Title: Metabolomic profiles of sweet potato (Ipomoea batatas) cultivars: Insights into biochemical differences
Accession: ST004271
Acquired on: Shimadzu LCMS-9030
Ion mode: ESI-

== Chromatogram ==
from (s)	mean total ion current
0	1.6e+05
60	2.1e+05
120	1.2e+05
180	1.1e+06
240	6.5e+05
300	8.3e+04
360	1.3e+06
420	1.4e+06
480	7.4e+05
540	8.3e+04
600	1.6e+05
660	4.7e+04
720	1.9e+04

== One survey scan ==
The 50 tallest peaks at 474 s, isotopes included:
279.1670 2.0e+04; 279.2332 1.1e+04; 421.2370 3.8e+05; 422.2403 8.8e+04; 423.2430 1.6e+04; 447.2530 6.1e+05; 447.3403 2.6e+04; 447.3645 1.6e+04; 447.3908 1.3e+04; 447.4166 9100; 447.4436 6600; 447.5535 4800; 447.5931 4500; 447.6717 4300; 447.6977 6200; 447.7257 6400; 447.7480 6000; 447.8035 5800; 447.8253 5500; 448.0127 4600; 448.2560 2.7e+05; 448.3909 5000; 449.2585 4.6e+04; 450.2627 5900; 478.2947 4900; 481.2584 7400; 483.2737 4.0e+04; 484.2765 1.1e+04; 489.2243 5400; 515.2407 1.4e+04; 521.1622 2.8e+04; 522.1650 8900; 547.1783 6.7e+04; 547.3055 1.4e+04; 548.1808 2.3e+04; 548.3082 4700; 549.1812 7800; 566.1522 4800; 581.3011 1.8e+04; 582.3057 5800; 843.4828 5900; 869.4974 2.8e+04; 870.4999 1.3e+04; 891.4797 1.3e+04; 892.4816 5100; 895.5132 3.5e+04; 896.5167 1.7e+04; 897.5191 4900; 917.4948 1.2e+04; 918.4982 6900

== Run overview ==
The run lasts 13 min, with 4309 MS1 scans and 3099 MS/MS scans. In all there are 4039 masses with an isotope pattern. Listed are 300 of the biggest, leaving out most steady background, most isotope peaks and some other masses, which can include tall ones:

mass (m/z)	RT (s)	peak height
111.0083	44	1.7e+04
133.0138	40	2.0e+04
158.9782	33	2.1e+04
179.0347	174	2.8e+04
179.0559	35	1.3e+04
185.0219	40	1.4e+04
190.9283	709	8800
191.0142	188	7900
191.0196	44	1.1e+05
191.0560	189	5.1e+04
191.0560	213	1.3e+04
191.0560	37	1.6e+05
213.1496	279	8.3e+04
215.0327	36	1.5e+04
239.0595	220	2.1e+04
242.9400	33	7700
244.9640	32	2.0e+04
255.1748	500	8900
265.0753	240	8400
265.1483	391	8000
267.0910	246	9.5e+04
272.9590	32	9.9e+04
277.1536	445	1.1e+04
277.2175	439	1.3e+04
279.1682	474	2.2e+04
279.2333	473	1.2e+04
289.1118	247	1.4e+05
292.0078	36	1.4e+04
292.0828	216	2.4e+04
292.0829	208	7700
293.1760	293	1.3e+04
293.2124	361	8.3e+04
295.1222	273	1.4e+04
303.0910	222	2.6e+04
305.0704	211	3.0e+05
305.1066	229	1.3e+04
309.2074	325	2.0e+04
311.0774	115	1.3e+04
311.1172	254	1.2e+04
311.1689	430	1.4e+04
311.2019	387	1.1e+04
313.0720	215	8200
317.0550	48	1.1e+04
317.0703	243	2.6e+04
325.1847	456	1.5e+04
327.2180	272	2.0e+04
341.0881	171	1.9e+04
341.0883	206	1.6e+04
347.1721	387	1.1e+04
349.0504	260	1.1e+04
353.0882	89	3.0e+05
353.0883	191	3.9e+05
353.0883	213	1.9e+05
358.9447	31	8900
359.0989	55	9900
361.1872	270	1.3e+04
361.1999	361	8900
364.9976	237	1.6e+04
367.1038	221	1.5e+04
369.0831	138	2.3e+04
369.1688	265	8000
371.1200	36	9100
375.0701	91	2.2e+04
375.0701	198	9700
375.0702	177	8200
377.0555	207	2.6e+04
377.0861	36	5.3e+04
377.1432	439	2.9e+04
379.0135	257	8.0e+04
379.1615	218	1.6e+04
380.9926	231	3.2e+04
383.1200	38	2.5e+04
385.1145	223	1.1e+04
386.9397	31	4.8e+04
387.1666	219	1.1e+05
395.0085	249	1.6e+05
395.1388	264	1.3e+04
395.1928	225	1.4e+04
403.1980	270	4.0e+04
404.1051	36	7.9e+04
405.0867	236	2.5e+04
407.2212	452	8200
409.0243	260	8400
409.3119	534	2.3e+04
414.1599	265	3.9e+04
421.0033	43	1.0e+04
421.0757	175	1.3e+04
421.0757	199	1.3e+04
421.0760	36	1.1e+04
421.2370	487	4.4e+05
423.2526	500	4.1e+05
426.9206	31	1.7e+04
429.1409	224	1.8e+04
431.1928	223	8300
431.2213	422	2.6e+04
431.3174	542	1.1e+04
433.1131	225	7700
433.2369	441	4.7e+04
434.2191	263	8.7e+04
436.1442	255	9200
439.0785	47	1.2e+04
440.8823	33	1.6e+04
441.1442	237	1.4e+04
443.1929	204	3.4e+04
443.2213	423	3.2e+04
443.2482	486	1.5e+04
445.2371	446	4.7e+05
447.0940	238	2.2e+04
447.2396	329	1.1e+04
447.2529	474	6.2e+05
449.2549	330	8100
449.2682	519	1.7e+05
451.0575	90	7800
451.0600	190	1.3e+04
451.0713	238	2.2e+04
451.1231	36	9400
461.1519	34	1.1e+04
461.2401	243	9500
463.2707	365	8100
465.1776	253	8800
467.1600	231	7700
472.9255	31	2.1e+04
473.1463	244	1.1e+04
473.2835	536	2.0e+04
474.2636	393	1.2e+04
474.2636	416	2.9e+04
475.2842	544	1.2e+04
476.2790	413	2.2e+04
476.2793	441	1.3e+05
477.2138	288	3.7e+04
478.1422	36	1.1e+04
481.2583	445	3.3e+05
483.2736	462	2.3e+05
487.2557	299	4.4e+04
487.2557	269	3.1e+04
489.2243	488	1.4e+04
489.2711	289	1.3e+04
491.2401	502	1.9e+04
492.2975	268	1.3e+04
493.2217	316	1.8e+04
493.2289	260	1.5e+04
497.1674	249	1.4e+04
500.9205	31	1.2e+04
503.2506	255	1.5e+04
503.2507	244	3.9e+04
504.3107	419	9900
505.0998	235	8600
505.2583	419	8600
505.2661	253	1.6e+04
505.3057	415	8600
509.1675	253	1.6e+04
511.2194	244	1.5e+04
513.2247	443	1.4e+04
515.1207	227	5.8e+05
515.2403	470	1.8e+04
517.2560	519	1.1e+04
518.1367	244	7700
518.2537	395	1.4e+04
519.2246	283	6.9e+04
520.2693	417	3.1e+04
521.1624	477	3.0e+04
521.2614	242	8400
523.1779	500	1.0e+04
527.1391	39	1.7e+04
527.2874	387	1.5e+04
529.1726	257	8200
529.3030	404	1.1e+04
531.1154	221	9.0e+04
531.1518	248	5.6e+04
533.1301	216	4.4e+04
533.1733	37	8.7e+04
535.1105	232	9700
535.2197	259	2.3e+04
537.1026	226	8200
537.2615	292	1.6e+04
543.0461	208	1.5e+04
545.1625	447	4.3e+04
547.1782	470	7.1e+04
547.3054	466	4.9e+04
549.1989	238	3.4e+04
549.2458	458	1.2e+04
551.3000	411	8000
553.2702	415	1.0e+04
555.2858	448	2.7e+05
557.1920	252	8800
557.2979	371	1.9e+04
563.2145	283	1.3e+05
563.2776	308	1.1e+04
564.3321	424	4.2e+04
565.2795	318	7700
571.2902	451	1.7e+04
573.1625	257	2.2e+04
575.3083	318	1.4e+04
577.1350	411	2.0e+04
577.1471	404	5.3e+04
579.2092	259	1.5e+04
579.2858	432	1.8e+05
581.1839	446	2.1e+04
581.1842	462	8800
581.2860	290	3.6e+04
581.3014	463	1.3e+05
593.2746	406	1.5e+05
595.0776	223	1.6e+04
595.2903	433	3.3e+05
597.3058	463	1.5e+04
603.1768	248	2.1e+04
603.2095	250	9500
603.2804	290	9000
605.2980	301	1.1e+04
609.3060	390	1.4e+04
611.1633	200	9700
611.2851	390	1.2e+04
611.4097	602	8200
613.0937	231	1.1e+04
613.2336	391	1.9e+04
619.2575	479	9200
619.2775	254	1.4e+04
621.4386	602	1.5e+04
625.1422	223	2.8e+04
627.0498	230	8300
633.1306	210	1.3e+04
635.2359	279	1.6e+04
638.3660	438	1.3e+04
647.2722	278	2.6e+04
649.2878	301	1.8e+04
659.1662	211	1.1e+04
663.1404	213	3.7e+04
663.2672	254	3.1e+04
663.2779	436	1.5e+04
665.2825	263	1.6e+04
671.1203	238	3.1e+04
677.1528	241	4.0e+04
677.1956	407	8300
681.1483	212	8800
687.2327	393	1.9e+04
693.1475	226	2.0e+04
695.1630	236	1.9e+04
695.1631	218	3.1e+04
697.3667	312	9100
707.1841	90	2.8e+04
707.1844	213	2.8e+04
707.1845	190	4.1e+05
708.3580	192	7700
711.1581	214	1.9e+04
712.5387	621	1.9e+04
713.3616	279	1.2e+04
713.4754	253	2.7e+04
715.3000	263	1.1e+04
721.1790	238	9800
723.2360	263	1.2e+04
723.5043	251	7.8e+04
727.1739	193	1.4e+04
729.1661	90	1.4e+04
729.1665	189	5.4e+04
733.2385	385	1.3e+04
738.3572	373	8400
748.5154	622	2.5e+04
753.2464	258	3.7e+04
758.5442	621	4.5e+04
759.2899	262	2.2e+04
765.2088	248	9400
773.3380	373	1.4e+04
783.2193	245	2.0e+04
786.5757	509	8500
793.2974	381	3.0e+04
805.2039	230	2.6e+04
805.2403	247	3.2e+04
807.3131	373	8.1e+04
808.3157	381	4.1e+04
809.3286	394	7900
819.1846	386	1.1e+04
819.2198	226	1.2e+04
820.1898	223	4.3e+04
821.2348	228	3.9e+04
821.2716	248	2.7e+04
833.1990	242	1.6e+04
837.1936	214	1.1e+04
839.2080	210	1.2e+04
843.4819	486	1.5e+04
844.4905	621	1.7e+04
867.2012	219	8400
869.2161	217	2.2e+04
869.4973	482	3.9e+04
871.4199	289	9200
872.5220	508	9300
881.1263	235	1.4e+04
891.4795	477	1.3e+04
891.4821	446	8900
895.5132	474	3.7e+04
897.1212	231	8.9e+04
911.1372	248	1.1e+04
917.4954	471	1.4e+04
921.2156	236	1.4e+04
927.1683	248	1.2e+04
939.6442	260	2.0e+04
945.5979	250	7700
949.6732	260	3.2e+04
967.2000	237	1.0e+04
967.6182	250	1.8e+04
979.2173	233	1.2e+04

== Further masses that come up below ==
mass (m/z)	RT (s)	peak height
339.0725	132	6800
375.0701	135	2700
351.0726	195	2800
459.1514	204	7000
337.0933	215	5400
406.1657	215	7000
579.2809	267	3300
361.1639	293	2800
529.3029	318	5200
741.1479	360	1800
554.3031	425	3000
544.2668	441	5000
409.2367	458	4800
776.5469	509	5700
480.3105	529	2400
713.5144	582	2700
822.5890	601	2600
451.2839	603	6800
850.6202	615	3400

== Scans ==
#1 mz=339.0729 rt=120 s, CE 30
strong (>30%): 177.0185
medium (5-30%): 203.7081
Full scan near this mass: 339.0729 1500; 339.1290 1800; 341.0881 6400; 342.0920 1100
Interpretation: [M-H]- of C15H16O9; probably Esculin, O=c1ccc2cc(OC3OC(CO)C(O)C(O)C3O)c(O)cc2o1 or a near isomer. Estimated probability 0.89. Likely class: Coumarins and derivatives. This scan alone may not settle the call. The spectrum may be mixed.
Ranked candidates for C15H16O9 [M-H]-: Esculin, O=c1ccc2cc(OC3OC(CO)C(O)C(O)C3O)c(O)cc2o1 (0.47); Cichoriin, O=c1ccc2cc(O)c(OC3OC(CO)C(O)C(O)C3O)cc2o1 (0.06); Daphnin, O=c1ccc2ccc(OC3OC(CO)C(O)C(O)C3O)c(O)c2o1 (0.03); none of these (0.44)
Annotated peaks: 177.0185: C9H5O4-

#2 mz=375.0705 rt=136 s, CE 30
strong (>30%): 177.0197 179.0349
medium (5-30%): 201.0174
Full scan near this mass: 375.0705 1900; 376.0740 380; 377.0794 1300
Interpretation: [M+Na-2H]- of C16H18O9; best candidate, uncertain: Cryptochlorogenic acid, O=C(C=Cc1ccc(O)c(O)c1)OC1C(O)CC(O)(C(=O)O)CC1O. Another ion of the same compound would help confirm this. Estimated probability 0.54.
Annotated peaks: 177.0197: C9H5O4-; 179.0349: C9H7O4-; 201.0174: C9H6NaO4-

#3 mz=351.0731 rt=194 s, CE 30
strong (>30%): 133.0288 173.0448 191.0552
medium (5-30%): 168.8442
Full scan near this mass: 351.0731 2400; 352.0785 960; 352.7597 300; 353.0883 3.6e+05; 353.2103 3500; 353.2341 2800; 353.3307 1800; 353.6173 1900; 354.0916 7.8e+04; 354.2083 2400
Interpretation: [M-H]- of C16H16O9; a weak lead is Chlorogenoquinone (Not validated), O=C(C=CC1=CC(=O)C(=O)C=C1)OC1CC(O)(C(=O)O)CC(O)C1O or something close to it. Estimated probability 0.60. Likely class: Organooxygen compounds.
Ranked candidates for C16H16O9 [M-H]-: Chlorogenoquinone (Not validated), O=C(C=CC1=CC(=O)C(=O)C=C1)OC1CC(O)(C(=O)O)CC(O)C1O (0.18); none of these (0.82)
Annotated peaks: 133.0288: C8H5O2-; 173.0448: C7H9O5-

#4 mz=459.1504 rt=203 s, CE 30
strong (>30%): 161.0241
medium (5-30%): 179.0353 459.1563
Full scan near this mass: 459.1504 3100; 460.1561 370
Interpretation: [M-H]- of C20H28O12; a weak lead is CC(O)(CO)C(O)COC1OC(COC(=O)C=Cc2ccc(O)c(O)c2)C(O)C(O)C1O or something close to it. This scan alone may not settle the call. Estimated probability 0.50.
Annotated peaks: 161.0241: C9H5O3-; 179.0353: C9H7O4-

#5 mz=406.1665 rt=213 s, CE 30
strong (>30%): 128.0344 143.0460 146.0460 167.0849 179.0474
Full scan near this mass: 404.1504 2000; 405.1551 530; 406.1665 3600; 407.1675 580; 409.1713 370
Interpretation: [M-H]- of C16H29N3O7S; a weak lead is CCCCCC(O)SCC(NC(=O)CCC(N)C(=O)O)C(=O)NCC(=O)O or something close to it. Estimated probability 0.51.
Annotated peaks: 128.0344: C5H6NO3-; 143.0460: C5H7N2O3-; 146.0460: C5H8NO4-; 167.0849: C5H15N2O2S-

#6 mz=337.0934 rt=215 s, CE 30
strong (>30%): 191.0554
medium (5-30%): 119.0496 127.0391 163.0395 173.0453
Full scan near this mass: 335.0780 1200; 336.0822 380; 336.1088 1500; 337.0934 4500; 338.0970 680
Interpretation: [M-H]- of C16H18O8; best candidate, uncertain: O=C(C=Cc1ccc(O)cc1)OC1CC(O)(C(=O)O)CC(O)C1O. Estimated probability 0.58.
Ranked candidates for C16H18O8 [M-H]-: O=C(C=Cc1ccc(O)cc1)OC1CC(O)(C(=O)O)CC(O)C1O (0.58); O=C(C=Cc1ccc(O)cc1)OC1(C(=O)O)CC(O)C(O)C(O)C1 (0.08); 4-P-Coumaroylquinic acid, O=C(C=Cc1ccc(O)cc1)OC1C(O)CC(O)(C(=O)O)CC1O (0.03); none of these (0.31)
Annotated peaks: 119.0496: C8H7O-; 127.0391: C6H7O3-; 163.0395: C9H7O3-; 173.0453: C7H9O5-; 191.0554: C7H11O6-

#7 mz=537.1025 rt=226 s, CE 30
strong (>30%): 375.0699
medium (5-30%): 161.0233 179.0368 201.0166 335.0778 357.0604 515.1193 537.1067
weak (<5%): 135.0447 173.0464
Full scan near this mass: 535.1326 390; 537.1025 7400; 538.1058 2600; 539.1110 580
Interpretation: Likely 3,4-di-O-caffeoylquinic acid, O=C(C=Cc1ccc(O)c(O)c1)OC1CC(O)(C(=O)O)CC(O)C1OC(=O)C=Cc1ccc(O)c(O)c1 (C25H24O12, [M+Na-2H]-). Another ion of the same compound would help confirm this. Estimated probability 0.74.
Annotated peaks: 135.0447: C8H7O2- (piece *C=Cc1ccc(O)c(O)c1); 161.0233: C9H5O3- (piece *C(=O)C=Cc1ccc(O)c(O)c1); 201.0166: C9H6NaO4-; 335.0778: C16H15O8-; 357.0604: C18H13O8-; 537.1067: C25H22NaO12- (precursor)

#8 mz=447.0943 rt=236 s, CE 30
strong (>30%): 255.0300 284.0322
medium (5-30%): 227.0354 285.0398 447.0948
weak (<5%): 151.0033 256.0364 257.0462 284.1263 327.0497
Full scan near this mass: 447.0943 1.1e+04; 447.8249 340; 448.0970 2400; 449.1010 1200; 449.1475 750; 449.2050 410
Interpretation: C21H20O11, seen as [M-H]-. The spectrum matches Kaempferol-3-O-glucoside, O=c1c(OC2OC(CO)C(O)C(O)C2O)c(-c2ccc(O)cc2)oc2cc(O)cc(O)c12 (MSI level 2). No standard was run, so an isomer is possible.
Annotated peaks: 227.0354: C13H7O4-; 257.0462: C14H9O5-; 284.0322: C15H8O6-•; 285.0398: C15H9O6-; 447.0948: C21H19O11- (precursor)

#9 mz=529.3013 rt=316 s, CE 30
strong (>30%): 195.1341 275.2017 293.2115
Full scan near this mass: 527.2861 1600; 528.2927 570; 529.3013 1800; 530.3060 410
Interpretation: Tentatively the lipid MGMG 18:3;O (C27H46O10, [M-H]-). Another ion of the same compound would help confirm this. Estimated probability 0.65.
Annotated peaks: 275.2017: C18H27O2-; 293.2115: C18H29O3-

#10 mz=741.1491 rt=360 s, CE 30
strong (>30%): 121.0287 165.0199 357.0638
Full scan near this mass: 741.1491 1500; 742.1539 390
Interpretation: [M-H]- of C38H30O16; best candidate, uncertain: O=C(O)c1ccc(C(=O)OCCOC(=O)c2ccc(C(=O)OCCOC(=O)c3ccc(C(=O)OCCOC(=O)c4ccc(C(=O)O)cc4)cc3)cc2)cc1. This scan alone may not settle the call. Estimated probability 0.51.
Ranked candidates for C38H30O16 [M-H]-: O=C(O)c1ccc(C(=O)OCCOC(=O)c2ccc(C(=O)OCCOC(=O)c3ccc(C(=O)OCCOC(=O)c4ccc(C(=O)O)cc4)cc3)cc2)cc1 (0.51); none of these (0.49)
Annotated peaks: 121.0287: C7H5O2-; 165.0199: C8H5O4-

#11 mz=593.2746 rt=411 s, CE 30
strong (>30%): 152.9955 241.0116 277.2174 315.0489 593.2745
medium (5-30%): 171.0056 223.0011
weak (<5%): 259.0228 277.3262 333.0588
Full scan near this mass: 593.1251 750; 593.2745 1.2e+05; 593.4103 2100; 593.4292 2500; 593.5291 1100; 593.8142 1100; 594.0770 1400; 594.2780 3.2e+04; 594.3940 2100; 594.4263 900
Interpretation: Lipid: LPI 18:3 (C27H47O12P, [M-H]-).
Annotated peaks: 152.9955: C3H6O5P-; 171.0056: C3H8O6P-; 223.0011: C6H8O7P-; 241.0116: C6H10O8P-; 277.2174: C18H29O2-; 315.0489: C9H16O10P-; 593.2745: C27H46O12P- (precursor)

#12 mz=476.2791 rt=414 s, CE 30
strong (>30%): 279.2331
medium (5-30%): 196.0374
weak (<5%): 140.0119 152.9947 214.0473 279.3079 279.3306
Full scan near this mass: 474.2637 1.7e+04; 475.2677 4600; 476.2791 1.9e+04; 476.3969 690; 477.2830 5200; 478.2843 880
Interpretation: lysophosphatidylethanolamine; LPE 18:2; C23H44NO7P; [M-H]-. The chain is known only by its carbons and double bonds.
Annotated peaks: 196.0374: C5H11NO5P-; 279.2331: C18H31O2-

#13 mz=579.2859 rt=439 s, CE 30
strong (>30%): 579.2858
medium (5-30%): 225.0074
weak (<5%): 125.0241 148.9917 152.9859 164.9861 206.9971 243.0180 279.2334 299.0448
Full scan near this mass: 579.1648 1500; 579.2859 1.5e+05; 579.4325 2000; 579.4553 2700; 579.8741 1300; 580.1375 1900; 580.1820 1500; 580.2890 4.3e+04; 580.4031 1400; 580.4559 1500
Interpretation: Likely the lipid SQMG 18:2 (C27H48O11S, [M-H]-). Estimated probability 0.73.
Annotated peaks: 125.0241: C6H5O3-; 148.9917: C4H5O4S-; 152.9859: C3H5O5S-; 164.9861: C4H5O5S-; 206.9971: C6H7O6S-; 225.0074: C6H9O7S-; 243.0180: C6H11O8S-; 279.2334: C18H31O2-; 299.0448: C9H15O9S-; 579.2858: C27H47O11S- (precursor)

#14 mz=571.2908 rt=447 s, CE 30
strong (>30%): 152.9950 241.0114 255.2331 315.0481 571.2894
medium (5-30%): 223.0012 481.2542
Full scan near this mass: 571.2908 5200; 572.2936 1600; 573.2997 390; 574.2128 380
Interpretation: Lipid: LPI 16:0 (C25H49O12P, [M-H]-).
Annotated peaks: 152.9950: C3H6O5P-; 223.0012: C6H8O7P-; 241.0114: C6H10O8P-; 255.2331: C16H31O2-; 315.0481: C9H16O10P-; 571.2894: C25H48O12P- (precursor)

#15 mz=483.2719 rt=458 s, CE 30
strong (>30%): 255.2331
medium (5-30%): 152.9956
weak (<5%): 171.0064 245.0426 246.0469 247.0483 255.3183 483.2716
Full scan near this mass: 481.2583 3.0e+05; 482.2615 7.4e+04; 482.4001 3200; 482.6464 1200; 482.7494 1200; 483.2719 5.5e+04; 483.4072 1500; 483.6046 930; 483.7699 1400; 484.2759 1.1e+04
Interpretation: Fragments are those of a lysophosphatidylglycerol. Mass fits LPG 16:0, C22H45O9P, as [M-H]-.
Annotated peaks: 152.9956: C3H6O5P-; 255.2331: C16H31O2-; 483.2716: C22H44O9P- (precursor)

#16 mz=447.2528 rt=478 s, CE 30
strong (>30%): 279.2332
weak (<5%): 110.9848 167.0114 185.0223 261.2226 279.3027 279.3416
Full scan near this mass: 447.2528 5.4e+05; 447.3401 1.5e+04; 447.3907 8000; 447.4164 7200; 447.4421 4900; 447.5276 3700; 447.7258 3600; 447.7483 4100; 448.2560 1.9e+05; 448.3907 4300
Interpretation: [M-H]- of C22H41O7P; a weak lead is CCCCCC=CCC=CCCCCCCCC(=O)OCC(O)COP(=O)(O)OC or something close to it. Estimated probability 0.56.
Annotated peaks: 279.2332: C18H31O2-

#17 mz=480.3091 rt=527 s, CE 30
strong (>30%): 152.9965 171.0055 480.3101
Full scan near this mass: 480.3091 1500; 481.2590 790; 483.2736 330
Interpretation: [M-H]- of C23H48NO7P; a weak lead is GP-NAE 18:0, CCCCCCCCCCCCCCCCCC(=O)NCCOP(=O)(O)OCC(O)CO or something close to it. Estimated probability 0.51.
Ranked candidates for C23H48NO7P [M-H]-: GP-NAE 18:0, CCCCCCCCCCCCCCCCCC(=O)NCCOP(=O)(O)OCC(O)CO (0.48); CCCCCCCCCCCCCCCCCC(=O)C(CN)OP(=O)(O)OCC(O)CO (0.05); none of these (0.47)
Annotated peaks: 152.9965: C3H6O5P-; 171.0055: C3H8O6P-; 480.3101: C23H47NO7P- (precursor)

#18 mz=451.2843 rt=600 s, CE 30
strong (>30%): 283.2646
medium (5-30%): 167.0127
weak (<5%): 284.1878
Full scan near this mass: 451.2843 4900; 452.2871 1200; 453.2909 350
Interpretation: [M-H]- of C22H45O7P; probably CCCCCCCCCCCCCCCCCC(=O)OCC(O)COP(=O)(O)OC or a near isomer. Estimated probability 0.70. Likely class: Glycerophospholipids.
Annotated peaks: 283.2646: C18H35O2-

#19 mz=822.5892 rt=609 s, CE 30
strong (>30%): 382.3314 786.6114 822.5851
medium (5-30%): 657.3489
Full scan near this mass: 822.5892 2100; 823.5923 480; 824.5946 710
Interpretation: Tentatively the lipid HexCer 38:1;O4 (C44H85NO10, [M+Cl]-). Another ion of the same compound would help confirm this. Estimated probability 0.68.
Annotated peaks: 382.3314: C23H44NO3-; 786.6114: C44H84NO10- (loss of HCl); 822.5851: C44H85ClNO10- (precursor)

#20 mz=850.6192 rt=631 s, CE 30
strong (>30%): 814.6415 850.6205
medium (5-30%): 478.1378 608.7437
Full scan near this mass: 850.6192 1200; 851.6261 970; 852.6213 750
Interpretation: Tentatively the lipid HexCer 40:1;O4 (C46H89NO10, [M+Cl]-). Another ion of the same compound would help confirm this. Estimated probability 0.52.
Annotated peaks: 814.6415: C46H88NO10- (loss of HCl); 850.6205: C46H89ClNO10- (precursor)

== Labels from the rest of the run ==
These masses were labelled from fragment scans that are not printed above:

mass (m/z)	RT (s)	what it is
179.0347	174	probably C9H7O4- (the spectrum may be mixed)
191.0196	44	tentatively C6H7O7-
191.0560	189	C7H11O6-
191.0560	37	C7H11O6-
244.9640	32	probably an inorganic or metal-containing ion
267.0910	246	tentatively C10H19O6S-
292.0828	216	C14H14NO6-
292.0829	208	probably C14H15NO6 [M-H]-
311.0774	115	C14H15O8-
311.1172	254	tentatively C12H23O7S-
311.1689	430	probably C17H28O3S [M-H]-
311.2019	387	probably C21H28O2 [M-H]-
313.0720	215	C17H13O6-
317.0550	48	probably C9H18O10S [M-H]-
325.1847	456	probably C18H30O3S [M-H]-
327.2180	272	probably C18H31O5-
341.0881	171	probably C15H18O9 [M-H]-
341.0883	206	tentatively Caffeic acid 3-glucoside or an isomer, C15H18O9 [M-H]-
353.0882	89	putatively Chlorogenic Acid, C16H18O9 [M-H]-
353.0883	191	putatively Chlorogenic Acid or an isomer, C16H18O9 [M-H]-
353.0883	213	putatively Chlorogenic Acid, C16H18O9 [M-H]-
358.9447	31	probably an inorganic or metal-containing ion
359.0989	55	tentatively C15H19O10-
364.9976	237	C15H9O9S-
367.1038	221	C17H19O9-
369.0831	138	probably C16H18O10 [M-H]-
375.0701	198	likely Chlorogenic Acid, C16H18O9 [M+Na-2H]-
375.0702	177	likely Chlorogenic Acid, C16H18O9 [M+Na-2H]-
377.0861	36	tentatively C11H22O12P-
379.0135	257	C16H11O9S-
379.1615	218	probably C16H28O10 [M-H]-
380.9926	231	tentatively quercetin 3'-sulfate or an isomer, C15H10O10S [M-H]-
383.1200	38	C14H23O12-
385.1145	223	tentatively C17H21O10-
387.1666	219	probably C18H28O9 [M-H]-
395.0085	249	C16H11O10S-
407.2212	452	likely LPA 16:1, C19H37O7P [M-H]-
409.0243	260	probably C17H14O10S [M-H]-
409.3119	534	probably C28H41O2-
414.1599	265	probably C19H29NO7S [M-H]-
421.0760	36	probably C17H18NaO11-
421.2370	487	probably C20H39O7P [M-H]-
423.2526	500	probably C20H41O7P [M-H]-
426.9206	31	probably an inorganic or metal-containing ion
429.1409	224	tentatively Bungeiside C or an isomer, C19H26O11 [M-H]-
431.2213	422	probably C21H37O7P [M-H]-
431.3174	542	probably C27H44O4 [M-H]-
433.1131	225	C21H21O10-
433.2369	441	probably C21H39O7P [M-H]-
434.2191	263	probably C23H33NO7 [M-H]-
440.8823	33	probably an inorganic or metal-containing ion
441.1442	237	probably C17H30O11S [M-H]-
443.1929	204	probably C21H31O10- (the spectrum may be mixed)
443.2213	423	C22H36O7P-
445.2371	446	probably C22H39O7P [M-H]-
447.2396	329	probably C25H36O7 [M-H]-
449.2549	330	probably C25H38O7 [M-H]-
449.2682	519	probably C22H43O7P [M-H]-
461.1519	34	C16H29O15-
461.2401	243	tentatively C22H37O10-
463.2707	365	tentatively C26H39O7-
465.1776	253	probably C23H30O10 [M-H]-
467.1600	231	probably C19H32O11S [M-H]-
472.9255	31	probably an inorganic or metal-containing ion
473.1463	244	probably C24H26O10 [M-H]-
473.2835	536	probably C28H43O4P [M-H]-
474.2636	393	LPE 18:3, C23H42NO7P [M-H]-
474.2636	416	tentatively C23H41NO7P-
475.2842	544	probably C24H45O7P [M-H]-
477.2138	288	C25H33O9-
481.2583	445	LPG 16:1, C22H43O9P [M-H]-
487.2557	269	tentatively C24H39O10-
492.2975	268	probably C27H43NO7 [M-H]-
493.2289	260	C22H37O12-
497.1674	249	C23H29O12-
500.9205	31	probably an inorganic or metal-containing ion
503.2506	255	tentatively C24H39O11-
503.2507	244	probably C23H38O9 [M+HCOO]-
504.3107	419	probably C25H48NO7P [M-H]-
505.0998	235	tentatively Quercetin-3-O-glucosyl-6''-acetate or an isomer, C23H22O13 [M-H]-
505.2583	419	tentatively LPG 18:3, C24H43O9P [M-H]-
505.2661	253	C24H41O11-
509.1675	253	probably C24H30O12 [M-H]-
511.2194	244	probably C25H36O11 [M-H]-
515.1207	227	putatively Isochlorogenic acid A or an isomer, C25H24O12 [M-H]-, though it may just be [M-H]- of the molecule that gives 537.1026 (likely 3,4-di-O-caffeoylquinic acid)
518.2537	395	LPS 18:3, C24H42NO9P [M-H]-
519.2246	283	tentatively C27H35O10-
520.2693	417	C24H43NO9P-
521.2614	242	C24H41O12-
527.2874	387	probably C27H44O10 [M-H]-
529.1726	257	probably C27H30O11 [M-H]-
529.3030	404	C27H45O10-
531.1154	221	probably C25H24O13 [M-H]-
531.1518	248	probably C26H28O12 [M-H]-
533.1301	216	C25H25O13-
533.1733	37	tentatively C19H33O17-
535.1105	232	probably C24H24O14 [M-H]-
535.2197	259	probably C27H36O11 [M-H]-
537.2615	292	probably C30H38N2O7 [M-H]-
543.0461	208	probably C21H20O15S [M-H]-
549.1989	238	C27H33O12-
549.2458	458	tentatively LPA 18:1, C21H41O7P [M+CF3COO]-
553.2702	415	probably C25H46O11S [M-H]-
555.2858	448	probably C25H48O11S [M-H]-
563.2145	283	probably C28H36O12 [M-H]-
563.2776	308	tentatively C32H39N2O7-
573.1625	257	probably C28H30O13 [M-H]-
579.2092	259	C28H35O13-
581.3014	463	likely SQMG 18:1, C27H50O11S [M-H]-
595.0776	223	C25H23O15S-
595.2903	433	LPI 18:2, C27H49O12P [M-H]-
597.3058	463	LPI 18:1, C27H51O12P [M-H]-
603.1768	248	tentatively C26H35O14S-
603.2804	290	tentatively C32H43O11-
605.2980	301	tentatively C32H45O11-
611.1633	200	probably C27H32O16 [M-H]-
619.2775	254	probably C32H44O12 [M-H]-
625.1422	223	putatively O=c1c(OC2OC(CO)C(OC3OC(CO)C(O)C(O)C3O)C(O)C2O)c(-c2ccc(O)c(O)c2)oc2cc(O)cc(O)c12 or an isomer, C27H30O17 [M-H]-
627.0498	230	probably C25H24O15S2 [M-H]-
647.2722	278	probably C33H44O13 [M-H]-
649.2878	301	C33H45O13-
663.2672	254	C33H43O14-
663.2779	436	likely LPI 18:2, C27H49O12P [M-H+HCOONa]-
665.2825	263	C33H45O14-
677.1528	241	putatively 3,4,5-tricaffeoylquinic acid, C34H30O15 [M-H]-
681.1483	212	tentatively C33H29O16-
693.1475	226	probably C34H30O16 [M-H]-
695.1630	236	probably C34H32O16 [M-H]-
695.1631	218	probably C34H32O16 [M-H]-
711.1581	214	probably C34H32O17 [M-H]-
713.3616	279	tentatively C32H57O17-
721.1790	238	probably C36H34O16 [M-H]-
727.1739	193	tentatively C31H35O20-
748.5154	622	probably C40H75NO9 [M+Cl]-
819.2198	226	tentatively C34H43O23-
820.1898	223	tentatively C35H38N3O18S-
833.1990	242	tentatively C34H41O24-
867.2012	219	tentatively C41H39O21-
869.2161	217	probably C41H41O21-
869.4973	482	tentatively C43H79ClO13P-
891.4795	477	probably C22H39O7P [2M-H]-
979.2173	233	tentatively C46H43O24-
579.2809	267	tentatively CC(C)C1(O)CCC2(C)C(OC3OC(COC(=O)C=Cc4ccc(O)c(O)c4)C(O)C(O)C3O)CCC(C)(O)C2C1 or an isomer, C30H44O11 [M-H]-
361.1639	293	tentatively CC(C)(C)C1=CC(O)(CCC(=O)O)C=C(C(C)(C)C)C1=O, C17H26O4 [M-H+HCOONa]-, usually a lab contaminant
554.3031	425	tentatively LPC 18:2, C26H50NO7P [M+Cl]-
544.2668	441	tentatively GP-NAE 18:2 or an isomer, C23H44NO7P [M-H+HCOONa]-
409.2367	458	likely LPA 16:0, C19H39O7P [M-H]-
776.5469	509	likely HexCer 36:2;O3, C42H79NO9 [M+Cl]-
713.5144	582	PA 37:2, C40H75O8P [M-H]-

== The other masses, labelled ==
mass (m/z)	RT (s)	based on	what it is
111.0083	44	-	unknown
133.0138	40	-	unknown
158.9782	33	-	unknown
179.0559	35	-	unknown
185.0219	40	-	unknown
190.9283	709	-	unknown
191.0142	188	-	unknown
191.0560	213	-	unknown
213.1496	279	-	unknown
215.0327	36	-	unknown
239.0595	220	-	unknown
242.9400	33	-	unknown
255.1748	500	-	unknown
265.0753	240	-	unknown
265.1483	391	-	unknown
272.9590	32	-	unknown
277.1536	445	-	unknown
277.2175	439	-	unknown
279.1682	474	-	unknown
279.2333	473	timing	probably an in-source fragment of the molecule that gives 447.2529 (tentatively CCCCCC=CCC=CCCCCCCCC(=O)OCC(O)COP(=O)(O)OC or an isomer)
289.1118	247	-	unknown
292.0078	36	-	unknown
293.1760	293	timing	probably [M-H]- of the molecule that gives 361.1639 (tentatively CC(C)(C)C1=CC(O)(CCC(=O)O)C=C(C(C)(C)C)C1=O), usually a lab contaminant
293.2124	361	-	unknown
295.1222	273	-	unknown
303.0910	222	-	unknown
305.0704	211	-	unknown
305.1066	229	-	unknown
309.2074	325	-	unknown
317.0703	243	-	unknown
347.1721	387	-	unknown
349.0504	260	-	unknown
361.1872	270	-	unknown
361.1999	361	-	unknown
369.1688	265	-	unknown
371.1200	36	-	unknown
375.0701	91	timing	probably [M+Na-2H]- of the molecule that gives 353.0882 (putatively Chlorogenic Acid)
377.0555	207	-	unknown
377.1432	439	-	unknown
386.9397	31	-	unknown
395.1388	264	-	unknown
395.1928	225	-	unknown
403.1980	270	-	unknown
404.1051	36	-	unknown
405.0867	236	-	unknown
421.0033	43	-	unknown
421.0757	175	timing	probably [M-H+HCOONa]- of the molecule that gives 375.0702 (likely Chlorogenic Acid)
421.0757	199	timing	probably [M-H+HCOONa]- of the molecule that gives 375.0701 (likely Chlorogenic Acid)
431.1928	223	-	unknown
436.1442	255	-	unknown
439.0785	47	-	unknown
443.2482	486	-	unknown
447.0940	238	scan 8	putatively Kaempferol-3-O-glucoside or an isomer, C21H20O11 [M-H]-
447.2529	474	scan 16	tentatively CCCCCC=CCC=CCCCCCCCC(=O)OCC(O)COP(=O)(O)OC or an isomer, C22H41O7P [M-H]-
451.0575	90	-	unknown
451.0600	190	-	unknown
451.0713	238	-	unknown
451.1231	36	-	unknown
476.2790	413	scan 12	LPE 18:2, C23H44NO7P [M-H]-
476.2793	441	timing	probably [M-H]- of the molecule that gives 544.2668 (tentatively GP-NAE 18:2 or an isomer)
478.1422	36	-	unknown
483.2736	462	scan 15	LPG 16:0, C22H45O9P [M-H]-
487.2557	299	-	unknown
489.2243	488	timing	probably [M-H+HCOONa]- of the molecule that gives 421.2370 (C20H39O7P)
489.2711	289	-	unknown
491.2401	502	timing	probably [M-H+HCOONa]- of the molecule that gives 423.2526 (C20H41O7P)
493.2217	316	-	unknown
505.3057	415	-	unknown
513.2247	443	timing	probably [M-H+HCOONa]- of the molecule that gives 445.2371 (C22H39O7P)
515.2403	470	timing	probably [M-H+HCOONa]- of the molecule that gives 447.2529 (tentatively CCCCCC=CCC=CCCCCCCCC(=O)OCC(O)COP(=O)(O)OC or an isomer)
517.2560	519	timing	probably [M-H+HCOONa]- of the molecule that gives 449.2682 (C22H43O7P)
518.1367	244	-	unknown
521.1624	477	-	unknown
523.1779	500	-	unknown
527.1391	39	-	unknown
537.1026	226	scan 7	likely 3,4-di-O-caffeoylquinic acid, C25H24O12 [M+Na-2H]-
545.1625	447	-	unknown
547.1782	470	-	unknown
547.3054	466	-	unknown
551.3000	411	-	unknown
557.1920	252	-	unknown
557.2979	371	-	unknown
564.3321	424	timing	probably [M+HCOO]- of the molecule that gives 554.3031 (tentatively LPC 18:2)
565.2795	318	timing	probably [M+Cl]- of the molecule that gives 529.3029 (tentatively MGMG 18:3;O)
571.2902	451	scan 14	LPI 16:0, C25H49O12P [M-H]-
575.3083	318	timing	probably [M+HCOO]- of the molecule that gives 529.3029 (tentatively MGMG 18:3;O)
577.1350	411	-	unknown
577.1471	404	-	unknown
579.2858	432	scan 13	likely SQMG 18:2, C27H48O11S [M-H]-
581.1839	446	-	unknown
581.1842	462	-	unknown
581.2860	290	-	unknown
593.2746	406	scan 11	LPI 18:3, C27H47O12P [M-H]-
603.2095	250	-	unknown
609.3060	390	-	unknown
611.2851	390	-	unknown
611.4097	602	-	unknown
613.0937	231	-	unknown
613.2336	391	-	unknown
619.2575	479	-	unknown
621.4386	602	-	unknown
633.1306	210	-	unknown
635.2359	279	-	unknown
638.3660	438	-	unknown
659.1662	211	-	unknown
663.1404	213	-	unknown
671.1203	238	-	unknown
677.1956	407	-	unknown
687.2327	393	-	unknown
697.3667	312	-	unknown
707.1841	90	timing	probably [2M-H]- of the molecule that gives 353.0882 (putatively Chlorogenic Acid)
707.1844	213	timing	probably [2M-H]- of the molecule that gives 353.0883 (putatively Chlorogenic Acid)
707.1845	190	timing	probably [2M-H]- of the molecule that gives 353.0883 (putatively Chlorogenic Acid or an isomer)
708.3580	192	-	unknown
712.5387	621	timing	probably [M-H]- of the molecule that gives 748.5154 (C40H75NO9)
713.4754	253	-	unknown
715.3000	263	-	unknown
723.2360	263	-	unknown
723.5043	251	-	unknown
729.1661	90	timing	probably [2M+Na-2H]- of the molecule that gives 353.0882 (putatively Chlorogenic Acid)
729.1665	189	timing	probably [2M+Na-2H]- of the molecule that gives 353.0883 (putatively Chlorogenic Acid or an isomer)
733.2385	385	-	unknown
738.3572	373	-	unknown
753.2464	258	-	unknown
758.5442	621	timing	probably [M+HCOO]- of the molecule that gives 748.5154 (C40H75NO9)
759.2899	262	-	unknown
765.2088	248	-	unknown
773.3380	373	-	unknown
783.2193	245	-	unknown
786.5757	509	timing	probably [M+HCOO]- of the molecule that gives 776.5469 (likely HexCer 36:2;O3)
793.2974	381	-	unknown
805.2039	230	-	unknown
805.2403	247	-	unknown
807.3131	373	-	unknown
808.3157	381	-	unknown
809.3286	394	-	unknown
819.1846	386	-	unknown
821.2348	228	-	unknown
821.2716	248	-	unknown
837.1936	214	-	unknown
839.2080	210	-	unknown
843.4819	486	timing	probably [2M-H]- of the molecule that gives 421.2370 (C20H39O7P)
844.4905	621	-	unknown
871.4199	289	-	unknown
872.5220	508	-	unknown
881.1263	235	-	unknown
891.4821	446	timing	probably [2M-H]- of the molecule that gives 445.2371 (C22H39O7P)
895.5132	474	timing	probably [2M-H]- of the molecule that gives 447.2529 (tentatively CCCCCC=CCC=CCCCCCCCC(=O)OCC(O)COP(=O)(O)OC or an isomer)
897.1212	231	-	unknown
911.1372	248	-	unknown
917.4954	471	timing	probably [2M+Na-2H]- of the molecule that gives 447.2529 (tentatively CCCCCC=CCC=CCCCCCCCC(=O)OCC(O)COP(=O)(O)OC or an isomer)
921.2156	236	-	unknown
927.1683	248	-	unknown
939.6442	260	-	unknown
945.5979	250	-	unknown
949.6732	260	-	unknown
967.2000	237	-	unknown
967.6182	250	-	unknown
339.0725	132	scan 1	likely Esculin or an isomer, C15H16O9 [M-H]- (the spectrum may be mixed)
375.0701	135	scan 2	tentatively Cryptochlorogenic acid, C16H18O9 [M+Na-2H]-
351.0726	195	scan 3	tentatively Chlorogenoquinone (Not validated) or an isomer, C16H16O9 [M-H]-
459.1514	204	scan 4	tentatively CC(O)(CO)C(O)COC1OC(COC(=O)C=Cc2ccc(O)c(O)c2)C(O)C(O)C1O or an isomer, C20H28O12 [M-H]-
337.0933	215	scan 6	tentatively O=C(C=Cc1ccc(O)cc1)OC1CC(O)(C(=O)O)CC(O)C1O, C16H18O8 [M-H]-
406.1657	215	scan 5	tentatively CCCCCC(O)SCC(NC(=O)CCC(N)C(=O)O)C(=O)NCC(=O)O or an isomer, C16H29N3O7S [M-H]-
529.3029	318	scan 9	tentatively MGMG 18:3;O, C27H46O10 [M-H]-
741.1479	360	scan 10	tentatively O=C(O)c1ccc(C(=O)OCCOC(=O)c2ccc(C(=O)OCCOC(=O)c3ccc(C(=O)OCCOC(=O)c4ccc(C(=O)O)cc4)cc3)cc2)cc1, C38H30O16 [M-H]-, usually a lab contaminant
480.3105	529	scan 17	tentatively GP-NAE 18:0 or an isomer, C23H48NO7P [M-H]-
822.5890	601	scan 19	tentatively HexCer 38:1;O4, C44H85NO10 [M+Cl]-
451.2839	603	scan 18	likely CCCCCCCCCCCCCCCCCC(=O)OCC(O)COP(=O)(O)OC or an isomer, C22H45O7P [M-H]-
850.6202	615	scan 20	tentatively HexCer 40:1;O4, C46H89NO10 [M+Cl]-

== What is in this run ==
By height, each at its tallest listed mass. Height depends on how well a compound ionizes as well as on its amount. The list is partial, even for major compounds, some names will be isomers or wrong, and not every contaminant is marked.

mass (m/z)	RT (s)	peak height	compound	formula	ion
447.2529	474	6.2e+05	tentatively CCCCCC=CCC=CCCCCCCCC(=O)OCC(O)COP(=O)(O)OC or an isomer	C22H41O7P	[M-H]-
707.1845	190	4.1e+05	putatively Chlorogenic Acid or an isomer	C16H18O9	probably [2M-H]-
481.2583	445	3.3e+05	LPG 16:1	C22H43O9P	[M-H]-
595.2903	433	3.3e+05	LPI 18:2	C27H49O12P	[M-H]-
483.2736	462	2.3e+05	LPG 16:0	C22H45O9P	[M-H]-
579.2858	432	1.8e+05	likely SQMG 18:2	C27H48O11S	[M-H]-
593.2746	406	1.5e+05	LPI 18:3	C27H47O12P	[M-H]-
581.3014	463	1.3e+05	likely SQMG 18:1	C27H50O11S	[M-H]-
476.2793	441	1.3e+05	tentatively GP-NAE 18:2 or an isomer	C23H44NO7P	probably [M-H]-
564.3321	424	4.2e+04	tentatively LPC 18:2	C26H50NO7P	probably [M+HCOO]-
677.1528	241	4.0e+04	putatively 3,4,5-tricaffeoylquinic acid	C34H30O15	[M-H]-
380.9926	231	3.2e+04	tentatively quercetin 3'-sulfate or an isomer	C15H10O10S	[M-H]-
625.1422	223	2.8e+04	putatively O=c1c(OC2OC(CO)C(OC3OC(CO)C(O)C(O)C3O)C(O)C2O)c(-c2ccc(O)c(O)c2)oc2cc(O)cc(O)c12 or an isomer	C27H30O17	[M-H]-
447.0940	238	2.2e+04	putatively Kaempferol-3-O-glucoside or an isomer	C21H20O11	[M-H]-
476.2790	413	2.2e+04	LPE 18:2	C23H44NO7P	[M-H]-
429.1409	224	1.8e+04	tentatively Bungeiside C or an isomer	C19H26O11	[M-H]-
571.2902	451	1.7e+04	LPI 16:0	C25H49O12P	[M-H]-
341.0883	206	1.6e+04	tentatively Caffeic acid 3-glucoside or an isomer	C15H18O9	[M-H]-
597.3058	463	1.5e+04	LPI 18:1	C27H51O12P	[M-H]-
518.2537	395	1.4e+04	LPS 18:3	C24H42NO9P	[M-H]-
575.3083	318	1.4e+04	tentatively MGMG 18:3;O	C27H46O10	probably [M+HCOO]-
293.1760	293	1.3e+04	tentatively CC(C)(C)C1=CC(O)(CCC(=O)O)C=C(C(C)(C)C)C1=O, usually a lab contaminant	C17H26O4	probably [M-H]-
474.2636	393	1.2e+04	LPE 18:3	C23H42NO7P	[M-H]-
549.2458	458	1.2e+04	tentatively LPA 18:1	C21H41O7P	[M+CF3COO]-
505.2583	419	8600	tentatively LPG 18:3	C24H43O9P	[M-H]-
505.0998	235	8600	tentatively Quercetin-3-O-glucosyl-6''-acetate or an isomer	C23H22O13	[M-H]-
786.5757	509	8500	likely HexCer 36:2;O3	C42H79NO9	probably [M+HCOO]-
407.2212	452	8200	likely LPA 16:1	C19H37O7P	[M-H]-
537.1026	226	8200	likely 3,4-di-O-caffeoylquinic acid	C25H24O12	[M+Na-2H]-
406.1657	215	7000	tentatively CCCCCC(O)SCC(NC(=O)CCC(N)C(=O)O)C(=O)NCC(=O)O or an isomer	C16H29N3O7S	[M-H]-
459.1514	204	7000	tentatively CC(O)(CO)C(O)COC1OC(COC(=O)C=Cc2ccc(O)c(O)c2)C(O)C(O)C1O or an isomer	C20H28O12	[M-H]-
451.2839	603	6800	likely CCCCCCCCCCCCCCCCCC(=O)OCC(O)COP(=O)(O)OC or an isomer	C22H45O7P	[M-H]-
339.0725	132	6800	likely Esculin or an isomer (the spectrum may be mixed)	C15H16O9	[M-H]-
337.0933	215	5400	tentatively O=C(C=Cc1ccc(O)cc1)OC1CC(O)(C(=O)O)CC(O)C1O	C16H18O8	[M-H]-
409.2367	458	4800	likely LPA 16:0	C19H39O7P	[M-H]-
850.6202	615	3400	tentatively HexCer 40:1;O4	C46H89NO10	[M+Cl]-
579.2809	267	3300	tentatively CC(C)C1(O)CCC2(C)C(OC3OC(COC(=O)C=Cc4ccc(O)c(O)c4)C(O)C(O)C3O)CCC(C)(O)C2C1 or an isomer	C30H44O11	[M-H]-
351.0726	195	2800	tentatively Chlorogenoquinone (Not validated) or an isomer	C16H16O9	[M-H]-
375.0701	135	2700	tentatively Cryptochlorogenic acid	C16H18O9	[M+Na-2H]-
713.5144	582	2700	PA 37:2	C40H75O8P	[M-H]-
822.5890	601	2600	tentatively HexCer 38:1;O4	C44H85NO10	[M+Cl]-
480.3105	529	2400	tentatively GP-NAE 18:0 or an isomer	C23H48NO7P	[M-H]-
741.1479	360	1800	tentatively O=C(O)c1ccc(C(=O)OCCOC(=O)c2ccc(C(=O)OCCOC(=O)c3ccc(C(=O)OCCOC(=O)c4ccc(C(=O)O)cc4)cc3)cc2)cc1, usually a lab contaminant	C38H30O16	[M-H]-